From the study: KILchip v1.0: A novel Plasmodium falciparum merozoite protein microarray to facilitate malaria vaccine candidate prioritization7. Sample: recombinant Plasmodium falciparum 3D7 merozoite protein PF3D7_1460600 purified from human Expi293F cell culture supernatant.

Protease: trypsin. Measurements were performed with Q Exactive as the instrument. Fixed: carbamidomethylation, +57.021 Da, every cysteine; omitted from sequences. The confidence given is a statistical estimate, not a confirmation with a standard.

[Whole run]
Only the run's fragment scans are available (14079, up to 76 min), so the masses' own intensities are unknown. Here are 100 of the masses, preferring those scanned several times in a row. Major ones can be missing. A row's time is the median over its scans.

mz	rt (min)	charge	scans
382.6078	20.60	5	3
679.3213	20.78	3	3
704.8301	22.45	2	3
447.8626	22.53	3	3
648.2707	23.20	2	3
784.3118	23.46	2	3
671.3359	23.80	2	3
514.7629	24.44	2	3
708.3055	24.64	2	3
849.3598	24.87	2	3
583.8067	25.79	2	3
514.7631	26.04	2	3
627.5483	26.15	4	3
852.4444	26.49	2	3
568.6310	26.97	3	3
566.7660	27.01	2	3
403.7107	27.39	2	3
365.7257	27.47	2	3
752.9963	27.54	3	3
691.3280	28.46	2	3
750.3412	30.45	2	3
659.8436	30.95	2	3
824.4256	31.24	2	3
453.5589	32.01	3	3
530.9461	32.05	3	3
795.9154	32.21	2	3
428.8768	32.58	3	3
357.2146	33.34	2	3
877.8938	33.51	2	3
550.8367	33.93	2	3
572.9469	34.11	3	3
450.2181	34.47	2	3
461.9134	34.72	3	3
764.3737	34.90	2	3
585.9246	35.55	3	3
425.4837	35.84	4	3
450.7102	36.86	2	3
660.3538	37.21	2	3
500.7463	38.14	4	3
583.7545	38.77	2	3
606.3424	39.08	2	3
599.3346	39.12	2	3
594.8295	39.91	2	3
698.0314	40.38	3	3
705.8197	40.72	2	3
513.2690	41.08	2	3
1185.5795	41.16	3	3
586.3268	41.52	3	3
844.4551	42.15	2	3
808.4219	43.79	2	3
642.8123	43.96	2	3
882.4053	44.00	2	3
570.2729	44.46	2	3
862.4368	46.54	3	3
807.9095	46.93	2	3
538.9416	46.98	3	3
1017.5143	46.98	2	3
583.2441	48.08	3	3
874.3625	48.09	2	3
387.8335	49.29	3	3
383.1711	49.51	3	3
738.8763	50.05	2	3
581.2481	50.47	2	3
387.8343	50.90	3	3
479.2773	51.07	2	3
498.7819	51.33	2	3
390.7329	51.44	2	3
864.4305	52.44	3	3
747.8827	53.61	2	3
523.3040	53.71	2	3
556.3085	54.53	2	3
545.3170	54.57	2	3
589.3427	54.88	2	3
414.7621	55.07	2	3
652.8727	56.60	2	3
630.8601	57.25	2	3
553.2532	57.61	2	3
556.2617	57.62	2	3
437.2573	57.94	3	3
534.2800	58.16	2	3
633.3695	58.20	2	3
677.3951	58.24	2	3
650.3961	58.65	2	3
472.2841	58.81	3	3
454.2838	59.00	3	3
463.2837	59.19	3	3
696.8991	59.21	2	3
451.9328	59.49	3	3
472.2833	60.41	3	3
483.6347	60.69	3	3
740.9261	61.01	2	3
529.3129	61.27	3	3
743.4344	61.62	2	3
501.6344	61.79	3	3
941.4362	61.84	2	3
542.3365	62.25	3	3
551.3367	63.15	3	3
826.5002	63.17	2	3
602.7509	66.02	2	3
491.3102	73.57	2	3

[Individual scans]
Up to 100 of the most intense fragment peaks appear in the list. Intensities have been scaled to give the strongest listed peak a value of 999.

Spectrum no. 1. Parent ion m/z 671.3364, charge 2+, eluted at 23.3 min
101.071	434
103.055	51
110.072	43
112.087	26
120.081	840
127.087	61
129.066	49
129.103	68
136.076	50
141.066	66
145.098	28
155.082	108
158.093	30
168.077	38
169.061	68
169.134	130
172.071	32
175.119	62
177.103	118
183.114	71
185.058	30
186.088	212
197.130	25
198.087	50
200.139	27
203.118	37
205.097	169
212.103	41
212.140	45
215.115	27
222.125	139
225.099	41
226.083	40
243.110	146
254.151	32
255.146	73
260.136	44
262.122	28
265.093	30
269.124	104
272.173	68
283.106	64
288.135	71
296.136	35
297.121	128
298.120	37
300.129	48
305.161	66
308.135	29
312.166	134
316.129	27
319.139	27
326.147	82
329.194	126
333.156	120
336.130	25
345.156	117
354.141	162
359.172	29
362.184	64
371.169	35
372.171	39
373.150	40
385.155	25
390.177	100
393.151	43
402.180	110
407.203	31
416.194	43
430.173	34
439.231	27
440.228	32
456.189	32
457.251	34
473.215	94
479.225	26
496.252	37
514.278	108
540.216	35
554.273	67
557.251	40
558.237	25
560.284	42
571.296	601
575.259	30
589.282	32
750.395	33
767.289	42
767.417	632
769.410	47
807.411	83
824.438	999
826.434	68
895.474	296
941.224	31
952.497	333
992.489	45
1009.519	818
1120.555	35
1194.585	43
Best hit: FGQGGAGPVGGQGPR
Certainty: 0.99
Lower-ranked matches: none
Assigned peaks: 101.071 [Q immonium], 112.087 [R-NH3 immonium], 120.081 [F immonium], 127.087 [internal-GP-CO], 129.066 [internal-GA], 155.082 [internal-GP], 158.093 [y1-NH3], 169.134 [internal-PV-CO], 175.119 [y1], 177.103 [a2], 186.088 [internal-GQ], 197.130 [internal-PV], 205.097 [b2], 243.110 [internal-GQG], 254.151 [internal-GPV], 255.146 [y2-NH3], 272.173 [y2], 300.129 [internal-GQGG], 305.161 [a3], 312.166 [y3-NH3], 316.129 [b3-NH3], 329.194 [y3], 333.156 [b3], 362.184 [a4], 372.171 [b4-H2O], 373.150 [b4-NH3], 390.177 [b4], 430.173 [b5-NH3], 439.231 [internal-PVGGQ], 440.228 [y4-NH3], 457.251 [y4], 496.252 [internal-PVGGQG], 514.278 [y5], 554.273 [y6-NH3], 557.251 [b7-H2O], 558.237 [b7-NH3], 571.296 [y6], 575.259 [b7], 750.395 [y8-NH3], 767.417 [y8], 807.411 [y9-NH3], 824.438 [y9], 895.474 [y10], 952.497 [y11], 992.489 [y12-NH3], 1009.519 [y12], 1120.555 [y13-NH3]

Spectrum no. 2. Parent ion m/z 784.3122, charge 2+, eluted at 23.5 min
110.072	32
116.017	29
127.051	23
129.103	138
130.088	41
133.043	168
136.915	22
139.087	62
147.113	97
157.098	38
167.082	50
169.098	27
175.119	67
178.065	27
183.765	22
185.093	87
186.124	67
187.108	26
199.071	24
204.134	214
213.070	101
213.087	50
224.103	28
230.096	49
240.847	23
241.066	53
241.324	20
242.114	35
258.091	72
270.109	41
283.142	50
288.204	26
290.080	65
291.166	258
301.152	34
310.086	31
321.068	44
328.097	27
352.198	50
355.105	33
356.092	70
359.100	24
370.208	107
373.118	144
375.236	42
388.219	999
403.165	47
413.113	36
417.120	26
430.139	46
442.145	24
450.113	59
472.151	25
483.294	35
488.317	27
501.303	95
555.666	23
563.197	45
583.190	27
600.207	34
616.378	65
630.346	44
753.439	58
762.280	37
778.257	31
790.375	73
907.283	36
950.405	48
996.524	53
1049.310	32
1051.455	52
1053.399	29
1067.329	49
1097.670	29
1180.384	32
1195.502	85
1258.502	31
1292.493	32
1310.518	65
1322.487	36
Best hit: CPDGSTCCELPSGK
Certainty: 0.99
Lower-ranked matches: none
Assigned peaks: 129.103 [y1-H2O], 130.088 [y1-NH3], 133.043 [a1], 147.113 [y1], 157.098 [internal-PS-CO], 167.082 [internal-PS-H2O], 185.093 [internal-PS], 186.124 [y2-H2O], 187.108 [y2-NH3], 204.134 [y2], 213.087 [internal-PD], 224.103 [internal-PSG-H2O], 230.096 [a2], 242.114 [internal-PSG], 258.091 [b2], 270.109 [internal-PDG], 290.080 [internal-CE], 291.166 [y3], 321.068 [internal-CC], 355.105 [b3-H2O], 370.208 [y4-H2O], 373.118 [b3], 388.219 [y4], 403.165 [internal-CEL], 430.139 [b4], 450.113 [internal-CCE], 483.294 [y5-H2O], 501.303 [y5], 563.197 [internal-CCEL], 600.207 [b6-H2O], 630.346 [y6], 778.257 [b7], 790.375 [y7], 950.405 [y8], 1049.310 [b9-H2O], 1051.455 [y9], 1067.329 [b9], 1195.502 [y11]

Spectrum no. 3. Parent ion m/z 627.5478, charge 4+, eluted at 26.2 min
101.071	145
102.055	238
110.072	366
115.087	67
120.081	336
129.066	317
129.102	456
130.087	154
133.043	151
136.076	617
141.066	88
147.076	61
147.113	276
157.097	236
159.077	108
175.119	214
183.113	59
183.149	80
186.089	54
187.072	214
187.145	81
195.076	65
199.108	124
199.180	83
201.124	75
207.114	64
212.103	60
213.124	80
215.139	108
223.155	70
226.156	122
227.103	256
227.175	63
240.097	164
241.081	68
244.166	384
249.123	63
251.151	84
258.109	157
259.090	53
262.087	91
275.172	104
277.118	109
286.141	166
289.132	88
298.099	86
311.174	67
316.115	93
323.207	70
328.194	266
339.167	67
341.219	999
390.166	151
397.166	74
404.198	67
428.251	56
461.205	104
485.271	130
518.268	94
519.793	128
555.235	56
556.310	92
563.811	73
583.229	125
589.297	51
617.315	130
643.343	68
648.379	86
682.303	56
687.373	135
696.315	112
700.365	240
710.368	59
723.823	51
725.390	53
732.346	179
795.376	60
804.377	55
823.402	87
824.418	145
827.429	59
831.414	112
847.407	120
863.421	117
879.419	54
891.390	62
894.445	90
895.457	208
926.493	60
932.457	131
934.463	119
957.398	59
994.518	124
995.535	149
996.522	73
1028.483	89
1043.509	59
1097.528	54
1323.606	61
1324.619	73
Best hit: VGEVCHITCKPEYAYGSAGSPPK
Certainty: 0.99
Lower-ranked matches: none
Assigned peaks: 102.055 [E immonium], 110.072 [H immonium], 129.102 [a2], 130.087 [y1-NH3], 133.043 [C(cam) immonium], 136.076 [Y immonium], 147.113 [y1], 157.097 [b2], 226.156 [y2-H2O], 244.166 [y2], 286.141 [b3], 323.207 [y3-H2O], 339.167 [internal-GSPP], 341.219 [y3], 390.166 [internal-PEY], 397.166 [internal-VCH], 428.251 [y4], 461.205 [internal-PEYA], 485.271 [y5], 556.310 [y6], 643.343 [y7], 682.303 [b6], 700.365 [y8], 795.376 [b7], 863.421 [y9], 934.463 [y10], 1097.528 [y11]

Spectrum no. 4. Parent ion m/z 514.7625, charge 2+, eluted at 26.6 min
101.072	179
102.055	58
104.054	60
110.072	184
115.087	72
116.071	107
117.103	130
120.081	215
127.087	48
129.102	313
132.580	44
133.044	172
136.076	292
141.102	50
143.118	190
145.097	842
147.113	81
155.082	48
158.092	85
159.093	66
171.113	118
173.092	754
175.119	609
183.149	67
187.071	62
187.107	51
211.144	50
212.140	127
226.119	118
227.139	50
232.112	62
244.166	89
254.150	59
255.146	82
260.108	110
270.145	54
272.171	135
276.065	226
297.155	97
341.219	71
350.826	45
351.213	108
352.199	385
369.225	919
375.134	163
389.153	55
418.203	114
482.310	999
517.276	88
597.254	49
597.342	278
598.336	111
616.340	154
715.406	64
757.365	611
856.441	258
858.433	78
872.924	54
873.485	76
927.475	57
Best hit: TAVCDIPPR
Certainty: 0.99
Lower-ranked matches: none
Assigned peaks: 133.044 [C(cam) immonium], 143.118 [internal-AV-CO], 145.097 [a2], 155.082 [b2-H2O], 158.092 [y1-NH3], 171.113 [internal-AV], 173.092 [b2], 175.119 [y1], 183.149 [internal-IP-CO], 211.144 [internal-IP], 232.112 [internal-VC-CO], 244.166 [a3], 254.150 [b3-H2O], 255.146 [y2-NH3], 260.108 [internal-VC], 272.171 [y2], 276.065 [internal-CD], 351.213 [y3-H2O], 352.199 [y3-NH3], 369.225 [y3], 375.134 [internal-VCD], 389.153 [internal-CDI], 482.310 [y4], 597.342 [y5], 856.441 [y7], 927.475 [y8]

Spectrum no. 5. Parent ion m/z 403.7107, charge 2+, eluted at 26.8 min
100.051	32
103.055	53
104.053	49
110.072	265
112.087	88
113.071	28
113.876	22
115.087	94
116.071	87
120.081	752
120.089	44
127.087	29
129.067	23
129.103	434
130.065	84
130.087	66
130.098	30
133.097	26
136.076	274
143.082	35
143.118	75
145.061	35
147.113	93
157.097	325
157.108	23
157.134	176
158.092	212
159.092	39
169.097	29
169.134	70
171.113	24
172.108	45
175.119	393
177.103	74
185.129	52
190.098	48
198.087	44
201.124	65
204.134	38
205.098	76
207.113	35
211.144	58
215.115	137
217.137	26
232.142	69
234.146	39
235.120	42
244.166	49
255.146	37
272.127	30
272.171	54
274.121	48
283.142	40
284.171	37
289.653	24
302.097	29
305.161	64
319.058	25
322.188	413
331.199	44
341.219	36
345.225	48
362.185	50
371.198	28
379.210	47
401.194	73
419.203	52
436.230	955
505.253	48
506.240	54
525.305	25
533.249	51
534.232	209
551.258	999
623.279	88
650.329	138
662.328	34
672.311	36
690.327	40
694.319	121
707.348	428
Best hit: VGVN[Deamidated]GFGR
Certainty: 0.99
Lower-ranked matches: none
Assigned peaks: 112.087 [R-NH3 immonium], 120.081 [F immonium], 129.103 [a2], 157.097 [b2], 157.108 [y1-H2O], 158.092 [y1-NH3], 175.119 [y1], 177.103 [internal-GF-CO], 205.098 [internal-GF], 215.115 [y2-NH3], 232.142 [y2], 272.127 [internal-GVN[Deamidated]], 362.185 [y3-NH3], 379.210 [y3], 419.203 [y4-NH3], 436.230 [y4], 534.232 [y5-NH3], 551.258 [y5], 650.329 [y6], 690.327 [y7-NH3], 707.348 [y7]

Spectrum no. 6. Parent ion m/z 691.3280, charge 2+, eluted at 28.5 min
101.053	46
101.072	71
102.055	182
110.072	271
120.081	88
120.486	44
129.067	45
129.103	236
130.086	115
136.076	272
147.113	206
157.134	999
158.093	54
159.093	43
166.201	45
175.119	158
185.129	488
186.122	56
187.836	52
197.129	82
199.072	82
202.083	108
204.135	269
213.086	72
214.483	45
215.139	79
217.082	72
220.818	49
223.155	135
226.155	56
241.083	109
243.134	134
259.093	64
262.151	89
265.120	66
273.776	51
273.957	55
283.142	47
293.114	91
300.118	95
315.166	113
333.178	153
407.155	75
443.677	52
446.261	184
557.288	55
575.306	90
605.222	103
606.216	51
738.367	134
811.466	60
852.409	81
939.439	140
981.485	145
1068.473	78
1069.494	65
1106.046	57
Best hit: ALEESNYELEGK
Certainty: 0.99
Lower-ranked matches: none
Assigned peaks: 102.055 [E immonium], 129.103 [y1-H2O], 130.086 [y1-NH3], 136.076 [Y immonium], 147.113 [y1], 157.134 [a2], 185.129 [b2], 199.072 [internal-ES-H2O], 202.083 [internal-SN], 204.135 [y2], 215.139 [internal-LE-CO], 217.082 [internal-ES], 241.083 [internal-EE-H2O], 243.134 [internal-LE], 259.093 [internal-EE], 265.120 [internal-YE-CO], 293.114 [internal-YE], 315.166 [y3-H2O], 333.178 [y3], 407.155 [internal-NYE], 446.261 [y4], 557.288 [y5-H2O], 575.306 [y5], 738.367 [y6], 852.409 [y7], 939.439 [y8], 1068.473 [y9]

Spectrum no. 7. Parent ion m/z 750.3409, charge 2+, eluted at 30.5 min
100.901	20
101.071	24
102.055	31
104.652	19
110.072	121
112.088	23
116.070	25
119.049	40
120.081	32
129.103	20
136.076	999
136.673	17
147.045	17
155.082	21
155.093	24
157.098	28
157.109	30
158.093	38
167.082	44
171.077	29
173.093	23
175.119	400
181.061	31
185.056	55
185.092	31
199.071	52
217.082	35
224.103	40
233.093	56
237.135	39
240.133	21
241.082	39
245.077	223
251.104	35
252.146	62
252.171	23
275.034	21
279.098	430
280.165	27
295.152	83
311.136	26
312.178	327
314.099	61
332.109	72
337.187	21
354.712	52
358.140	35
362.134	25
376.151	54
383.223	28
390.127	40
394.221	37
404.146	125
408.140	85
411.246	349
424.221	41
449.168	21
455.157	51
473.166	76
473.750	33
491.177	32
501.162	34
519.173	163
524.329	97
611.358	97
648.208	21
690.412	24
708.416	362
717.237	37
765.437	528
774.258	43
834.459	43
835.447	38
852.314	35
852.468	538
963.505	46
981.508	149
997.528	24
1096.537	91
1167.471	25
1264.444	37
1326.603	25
Best hit: [Gln->pyro-Glu]-QEYDESGPSIVHR
Certainty: 0.99
Lower-ranked matches: none
Assigned peaks: 101.071 [Q immonium], 102.055 [E immonium], 110.072 [H immonium], 112.088 [R-NH3 immonium], 136.076 [Y immonium], 155.082 [internal-GP], 157.098 [internal-PS-CO], 157.109 [y1-H2O], 158.093 [y1-NH3], 167.082 [internal-PS-H2O], 175.119 [y1], 185.092 [internal-PS], 199.071 [internal-ES-H2O], 217.082 [internal-ES], 237.135 [internal-VH], 241.082 [b2], 245.077 [internal-DE], 251.104 [internal-YD-CO], 279.098 [internal-YD], 295.152 [y2-NH3], 312.178 [y2], 314.099 [internal-DES-H2O], 332.109 [internal-DES], 354.712 [y6++], 376.151 [a3], 383.223 [y7++], 390.127 [internal-EYD-H2O], 394.221 [y3-NH3], 404.146 [b3], 408.140 [internal-EYD], 411.246 [y3], 491.177 [a4], 501.162 [b4-H2O], 519.173 [b4], 524.329 [y4], 611.358 [y5], 648.208 [b5], 690.412 [y6-H2O], 708.416 [y6], 717.237 [b6-H2O], 765.437 [y7], 774.258 [b7-H2O], 834.459 [y8-H2O], 835.447 [y8-NH3], 852.468 [y8], 963.505 [y9-H2O], 981.508 [y9], 1096.537 [y10]

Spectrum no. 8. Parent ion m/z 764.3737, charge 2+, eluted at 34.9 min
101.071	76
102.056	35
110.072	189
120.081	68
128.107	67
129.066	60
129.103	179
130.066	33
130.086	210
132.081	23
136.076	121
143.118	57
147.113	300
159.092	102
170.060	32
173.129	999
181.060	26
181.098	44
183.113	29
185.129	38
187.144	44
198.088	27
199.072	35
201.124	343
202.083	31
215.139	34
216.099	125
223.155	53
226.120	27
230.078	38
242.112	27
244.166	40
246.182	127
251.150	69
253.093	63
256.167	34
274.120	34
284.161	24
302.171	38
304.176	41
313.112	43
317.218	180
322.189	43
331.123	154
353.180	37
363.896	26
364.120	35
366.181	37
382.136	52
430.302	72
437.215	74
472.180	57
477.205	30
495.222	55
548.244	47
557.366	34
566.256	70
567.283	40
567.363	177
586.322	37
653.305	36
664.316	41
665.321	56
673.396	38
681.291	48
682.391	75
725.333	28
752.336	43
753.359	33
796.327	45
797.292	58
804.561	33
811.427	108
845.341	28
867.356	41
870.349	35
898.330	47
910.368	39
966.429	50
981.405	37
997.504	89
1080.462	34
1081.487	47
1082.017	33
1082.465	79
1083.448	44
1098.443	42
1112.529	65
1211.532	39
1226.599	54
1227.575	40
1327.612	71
Best hit: SLTNDWEDHLAVK
Certainty: 0.99
Lower-ranked matches: none
Assigned peaks: 102.056 [E immonium], 110.072 [H immonium], 129.103 [y1-H2O], 130.086 [y1-NH3], 147.113 [y1], 159.092 [W immonium], 173.129 [a2], 183.113 [b2-H2O], 185.129 [internal-LA], 187.144 [internal-LT-CO], 198.088 [internal-TN-H2O], 201.124 [b2], 202.083 [internal-ND-CO], 215.139 [internal-LT], 216.099 [internal-TN], 223.155 [internal-HL-CO], 230.078 [internal-ND], 246.182 [y2], 251.150 [internal-HL], 253.093 [internal-DH], 284.161 [b3-H2O], 302.171 [b3], 313.112 [internal-TND-H2O], 317.218 [y3], 322.189 [internal-HLA], 331.123 [internal-TND], 382.136 [internal-EDH], 430.302 [y4], 437.215 [internal-DHLA], 495.222 [internal-EDHL], 567.363 [y5], 664.316 [y11++], 682.391 [y6], 811.427 [y7], 997.504 [y8], 1098.443 [b9], 1112.529 [y9], 1211.532 [b10], 1226.599 [y10], 1327.612 [y11]

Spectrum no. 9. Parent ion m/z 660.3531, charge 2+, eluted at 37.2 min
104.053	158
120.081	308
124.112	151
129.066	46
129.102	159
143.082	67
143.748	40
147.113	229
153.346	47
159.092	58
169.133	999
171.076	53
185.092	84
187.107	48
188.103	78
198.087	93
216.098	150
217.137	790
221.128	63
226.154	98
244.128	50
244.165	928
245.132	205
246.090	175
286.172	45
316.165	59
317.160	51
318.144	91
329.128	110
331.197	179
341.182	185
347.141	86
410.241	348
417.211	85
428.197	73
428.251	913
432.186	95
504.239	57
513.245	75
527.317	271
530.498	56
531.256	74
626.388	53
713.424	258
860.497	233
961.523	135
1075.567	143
Best hit: IMNTFSVVPSPK
Certainty: 0.99
Lower-ranked matches: none
Assigned peaks: 104.053 [M immonium], 120.081 [F immonium], 129.102 [y1-H2O], 147.113 [y1], 185.092 [internal-PS], 187.107 [internal-SV], 188.103 [internal-NT-CO], 198.087 [internal-NT-H2O], 216.098 [internal-NT], 217.137 [a2], 226.154 [y2-H2O], 244.165 [y2], 245.132 [b2], 246.090 [internal-MN], 329.128 [internal-MNT-H2O], 331.197 [y3], 347.141 [internal-MNT], 410.241 [y4-H2O], 428.251 [y4], 527.317 [y5], 626.388 [y6], 713.424 [y7], 860.497 [y8], 961.523 [y9], 1075.567 [y10]

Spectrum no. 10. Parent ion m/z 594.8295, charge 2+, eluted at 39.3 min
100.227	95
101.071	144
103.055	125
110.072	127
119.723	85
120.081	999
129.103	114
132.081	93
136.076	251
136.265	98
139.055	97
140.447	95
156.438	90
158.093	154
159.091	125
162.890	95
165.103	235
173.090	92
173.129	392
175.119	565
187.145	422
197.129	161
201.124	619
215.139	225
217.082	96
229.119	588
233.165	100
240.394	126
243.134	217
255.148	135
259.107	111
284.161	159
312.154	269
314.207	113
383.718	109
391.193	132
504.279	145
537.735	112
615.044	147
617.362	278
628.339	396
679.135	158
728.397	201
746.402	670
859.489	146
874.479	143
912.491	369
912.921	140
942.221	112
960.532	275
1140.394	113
Best hit: IDTIEIITDR
Certainty: 0.99
Lower-ranked matches: none
Assigned peaks: 158.093 [y1-NH3], 175.119 [y1], 201.124 [a2], 229.119 [b2], 312.154 [b3-H2O], 391.193 [y3], 504.279 [y4], 617.362 [y5], 728.397 [y6-H2O], 746.402 [y6], 859.489 [y7], 960.532 [y8]

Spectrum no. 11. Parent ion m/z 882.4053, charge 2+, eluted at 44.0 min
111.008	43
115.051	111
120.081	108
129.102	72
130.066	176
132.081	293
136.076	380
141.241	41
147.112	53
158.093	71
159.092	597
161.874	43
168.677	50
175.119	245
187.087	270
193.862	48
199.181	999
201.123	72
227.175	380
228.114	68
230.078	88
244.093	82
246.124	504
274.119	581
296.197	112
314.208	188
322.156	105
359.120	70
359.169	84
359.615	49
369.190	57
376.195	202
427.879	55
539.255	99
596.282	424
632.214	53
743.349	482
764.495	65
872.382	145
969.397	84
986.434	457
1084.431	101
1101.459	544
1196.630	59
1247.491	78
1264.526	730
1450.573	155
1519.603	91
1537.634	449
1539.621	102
Best hit: LISWYDNEFGYSNR
Certainty: 0.99
Lower-ranked matches: none
Assigned peaks: 120.081 [F immonium], 136.076 [Y immonium], 158.093 [y1-NH3], 159.092 [W immonium], 175.119 [y1], 199.181 [a2], 201.123 [internal-IS], 227.175 [b2], 230.078 [internal-DN], 244.093 [internal-NE], 246.124 [internal-SW-CO], 274.119 [internal-SW], 296.197 [b3-H2O], 314.208 [b3], 359.120 [internal-DNE], 359.169 [y3-NH3], 376.195 [y3], 539.255 [y4], 596.282 [y5], 743.349 [y6], 872.382 [y7], 969.397 [y8-NH3], 986.434 [y8], 1084.431 [y9-NH3], 1101.459 [y9], 1247.491 [y10-NH3], 1264.526 [y10], 1537.634 [y12]

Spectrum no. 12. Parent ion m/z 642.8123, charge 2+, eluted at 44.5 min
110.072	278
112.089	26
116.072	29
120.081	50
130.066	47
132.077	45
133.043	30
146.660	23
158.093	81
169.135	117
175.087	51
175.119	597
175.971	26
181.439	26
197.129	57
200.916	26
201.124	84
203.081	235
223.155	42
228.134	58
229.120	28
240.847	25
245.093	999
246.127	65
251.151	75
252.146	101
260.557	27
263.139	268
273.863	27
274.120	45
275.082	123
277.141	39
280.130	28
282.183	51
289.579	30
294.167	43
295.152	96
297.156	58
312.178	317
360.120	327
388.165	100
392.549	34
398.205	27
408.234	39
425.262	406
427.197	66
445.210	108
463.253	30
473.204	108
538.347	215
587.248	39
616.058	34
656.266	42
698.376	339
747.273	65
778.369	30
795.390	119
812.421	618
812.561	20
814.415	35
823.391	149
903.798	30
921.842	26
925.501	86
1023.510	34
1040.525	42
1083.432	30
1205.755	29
Best hit: DPTCLCLLHR
Certainty: 0.99
Lower-ranked matches: none
Assigned peaks: 110.072 [H immonium], 112.089 [R-NH3 immonium], 133.043 [C(cam) immonium], 158.093 [y1-NH3], 175.119 [y1], 294.167 [y2-H2O], 295.152 [y2-NH3], 312.178 [y2], 408.234 [y3-NH3], 425.262 [y3], 538.347 [y4], 587.248 [b5], 698.376 [y5], 747.273 [b6]

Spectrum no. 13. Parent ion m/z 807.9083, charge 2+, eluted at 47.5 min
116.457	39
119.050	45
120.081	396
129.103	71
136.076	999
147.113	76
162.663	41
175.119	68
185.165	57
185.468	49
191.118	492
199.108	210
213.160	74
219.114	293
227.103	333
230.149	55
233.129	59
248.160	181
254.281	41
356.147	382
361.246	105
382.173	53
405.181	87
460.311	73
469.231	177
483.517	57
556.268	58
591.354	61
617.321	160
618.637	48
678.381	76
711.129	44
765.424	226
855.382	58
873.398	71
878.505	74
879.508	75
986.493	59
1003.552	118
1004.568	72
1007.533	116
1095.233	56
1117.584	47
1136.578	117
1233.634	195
Best hit: AFYPEEISSMVLTK
Certainty: 0.99
Lower-ranked matches: none
Assigned peaks: 120.081 [F immonium], 129.103 [y1-H2O], 136.076 [Y immonium], 147.113 [y1], 185.165 [internal-VL-CO], 191.118 [a2], 199.108 [internal-PE-CO], 213.160 [internal-VL], 219.114 [b2], 227.103 [internal-PE], 230.149 [y2-H2O], 248.160 [y2], 356.147 [internal-PEE], 361.246 [y3], 382.173 [b3], 405.181 [internal-SSMV], 460.311 [y4], 469.231 [internal-PEEI], 591.354 [y5], 617.321 [y11++], 678.381 [y6], 765.424 [y7], 878.505 [y8], 879.508 [y8 M+1], 1007.533 [y9], 1136.578 [y10], 1233.634 [y11]

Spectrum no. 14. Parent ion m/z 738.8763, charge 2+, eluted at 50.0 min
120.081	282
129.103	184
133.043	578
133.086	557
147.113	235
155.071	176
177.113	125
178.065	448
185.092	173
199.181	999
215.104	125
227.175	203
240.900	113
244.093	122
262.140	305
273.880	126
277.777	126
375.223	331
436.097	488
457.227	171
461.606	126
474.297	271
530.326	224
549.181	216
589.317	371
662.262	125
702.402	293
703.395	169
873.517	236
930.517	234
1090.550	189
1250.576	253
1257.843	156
Best hit: LICCDILDVLDK
Certainty: 0.99
Lower-ranked matches: none
Assigned peaks: 129.103 [y1-H2O], 133.043 [C(cam) immonium], 147.113 [y1], 199.181 [a2], 215.104 [internal-DV], 227.175 [b2], 262.140 [y2], 375.223 [y3], 436.097 [internal-CCD], 457.227 [internal-DILD], 474.297 [y4], 549.181 [internal-ICCD], 589.317 [y5], 662.262 [b5], 702.402 [y6], 930.517 [y8], 1090.550 [y9], 1250.576 [y10]

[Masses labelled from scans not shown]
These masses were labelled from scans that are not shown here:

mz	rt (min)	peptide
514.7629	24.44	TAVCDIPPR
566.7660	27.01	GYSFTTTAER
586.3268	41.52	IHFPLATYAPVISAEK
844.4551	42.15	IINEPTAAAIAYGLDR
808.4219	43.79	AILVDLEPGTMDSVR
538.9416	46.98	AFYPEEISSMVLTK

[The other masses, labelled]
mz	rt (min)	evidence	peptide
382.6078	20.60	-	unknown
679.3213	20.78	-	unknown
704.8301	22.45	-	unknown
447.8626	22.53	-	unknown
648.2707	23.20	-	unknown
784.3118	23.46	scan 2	CPDGSTCCELPSGK
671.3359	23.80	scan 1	FGQGGAGPVGGQGPR
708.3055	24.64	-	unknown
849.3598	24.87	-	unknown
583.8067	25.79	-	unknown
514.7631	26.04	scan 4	TAVCDIPPR
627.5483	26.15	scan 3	VGEVCHITCKPEYAYGSAGSPPK
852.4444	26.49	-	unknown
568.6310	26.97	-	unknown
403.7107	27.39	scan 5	VGVN[Deamidated]GFGR
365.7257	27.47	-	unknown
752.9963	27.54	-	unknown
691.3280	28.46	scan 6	ALEESNYELEGK
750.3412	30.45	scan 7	[Gln->pyro-Glu]-QEYDESGPSIVHR
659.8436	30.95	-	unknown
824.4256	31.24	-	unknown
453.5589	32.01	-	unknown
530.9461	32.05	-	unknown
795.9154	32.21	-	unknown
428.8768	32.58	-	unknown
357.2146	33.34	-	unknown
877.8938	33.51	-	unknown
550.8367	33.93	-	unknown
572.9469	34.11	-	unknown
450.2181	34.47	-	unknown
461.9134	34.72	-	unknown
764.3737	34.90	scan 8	SLTNDWEDHLAVK
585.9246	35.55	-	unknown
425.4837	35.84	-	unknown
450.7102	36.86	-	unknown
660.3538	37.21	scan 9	IMNTFSVVPSPK
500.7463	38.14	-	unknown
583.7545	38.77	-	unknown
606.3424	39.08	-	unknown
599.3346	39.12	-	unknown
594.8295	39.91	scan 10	IDTIEIITDR
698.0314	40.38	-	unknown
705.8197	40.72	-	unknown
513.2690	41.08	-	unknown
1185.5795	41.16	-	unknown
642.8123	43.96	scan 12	DPTCLCLLHR
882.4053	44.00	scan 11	LISWYDNEFGYSNR
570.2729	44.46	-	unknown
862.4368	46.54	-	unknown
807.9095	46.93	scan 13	AFYPEEISSMVLTK
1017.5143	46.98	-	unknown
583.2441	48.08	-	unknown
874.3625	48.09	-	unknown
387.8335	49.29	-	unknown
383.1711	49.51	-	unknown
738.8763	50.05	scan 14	LICCDILDVLDK
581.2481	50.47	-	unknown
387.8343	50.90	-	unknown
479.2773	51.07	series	probably an ethoxylated polymer, in a series 44.026 Da apart in neutral mass
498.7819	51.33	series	probably an ethoxylated polymer, in a series 44.026 Da apart in neutral mass
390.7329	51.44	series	probably an ethoxylated polymer, in a series 44.026 Da apart in neutral mass
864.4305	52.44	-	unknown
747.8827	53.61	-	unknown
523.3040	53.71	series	probably an ethoxylated polymer, in a series 44.026 Da apart in neutral mass
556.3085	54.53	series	probably an ethoxylated polymer, in a series 44.026 Da apart in neutral mass
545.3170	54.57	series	probably an ethoxylated polymer, in a series 44.026 Da apart in neutral mass
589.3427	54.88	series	probably an ethoxylated polymer, in a series 44.026 Da apart in neutral mass
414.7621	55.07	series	probably an ethoxylated polymer, in a series 44.026 Da apart in neutral mass
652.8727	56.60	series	probably an ethoxylated polymer, in a series 44.026 Da apart in neutral mass
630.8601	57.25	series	probably an ethoxylated polymer, in a series 44.026 Da apart in neutral mass
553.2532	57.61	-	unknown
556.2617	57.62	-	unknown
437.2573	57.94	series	probably an ethoxylated polymer, in a series 44.026 Da apart in neutral mass
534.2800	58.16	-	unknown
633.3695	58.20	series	probably an ethoxylated polymer, in a series 44.026 Da apart in neutral mass
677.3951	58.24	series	probably an ethoxylated polymer, in a series 44.026 Da apart in neutral mass
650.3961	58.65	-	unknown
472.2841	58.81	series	probably an ethoxylated polymer, in a series 44.026 Da apart in neutral mass
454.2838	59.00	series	probably an ethoxylated polymer, in a series 44.026 Da apart in neutral mass
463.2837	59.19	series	probably an ethoxylated polymer, in a series 44.026 Da apart in neutral mass
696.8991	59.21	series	probably an ethoxylated polymer, in a series 44.026 Da apart in neutral mass
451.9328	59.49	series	probably an ethoxylated polymer, in a series 44.026 Da apart in neutral mass
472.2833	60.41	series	probably an ethoxylated polymer, in a series 44.026 Da apart in neutral mass
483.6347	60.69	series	probably an ethoxylated polymer, in a series 44.026 Da apart in neutral mass
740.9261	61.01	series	probably an ethoxylated polymer, in a series 44.026 Da apart in neutral mass
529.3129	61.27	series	probably an ethoxylated polymer, in a series 44.026 Da apart in neutral mass
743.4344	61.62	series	probably an ethoxylated polymer, in a series 44.026 Da apart in neutral mass
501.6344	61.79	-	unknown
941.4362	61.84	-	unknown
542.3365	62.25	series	probably an ethoxylated polymer, in a series 44.026 Da apart in neutral mass
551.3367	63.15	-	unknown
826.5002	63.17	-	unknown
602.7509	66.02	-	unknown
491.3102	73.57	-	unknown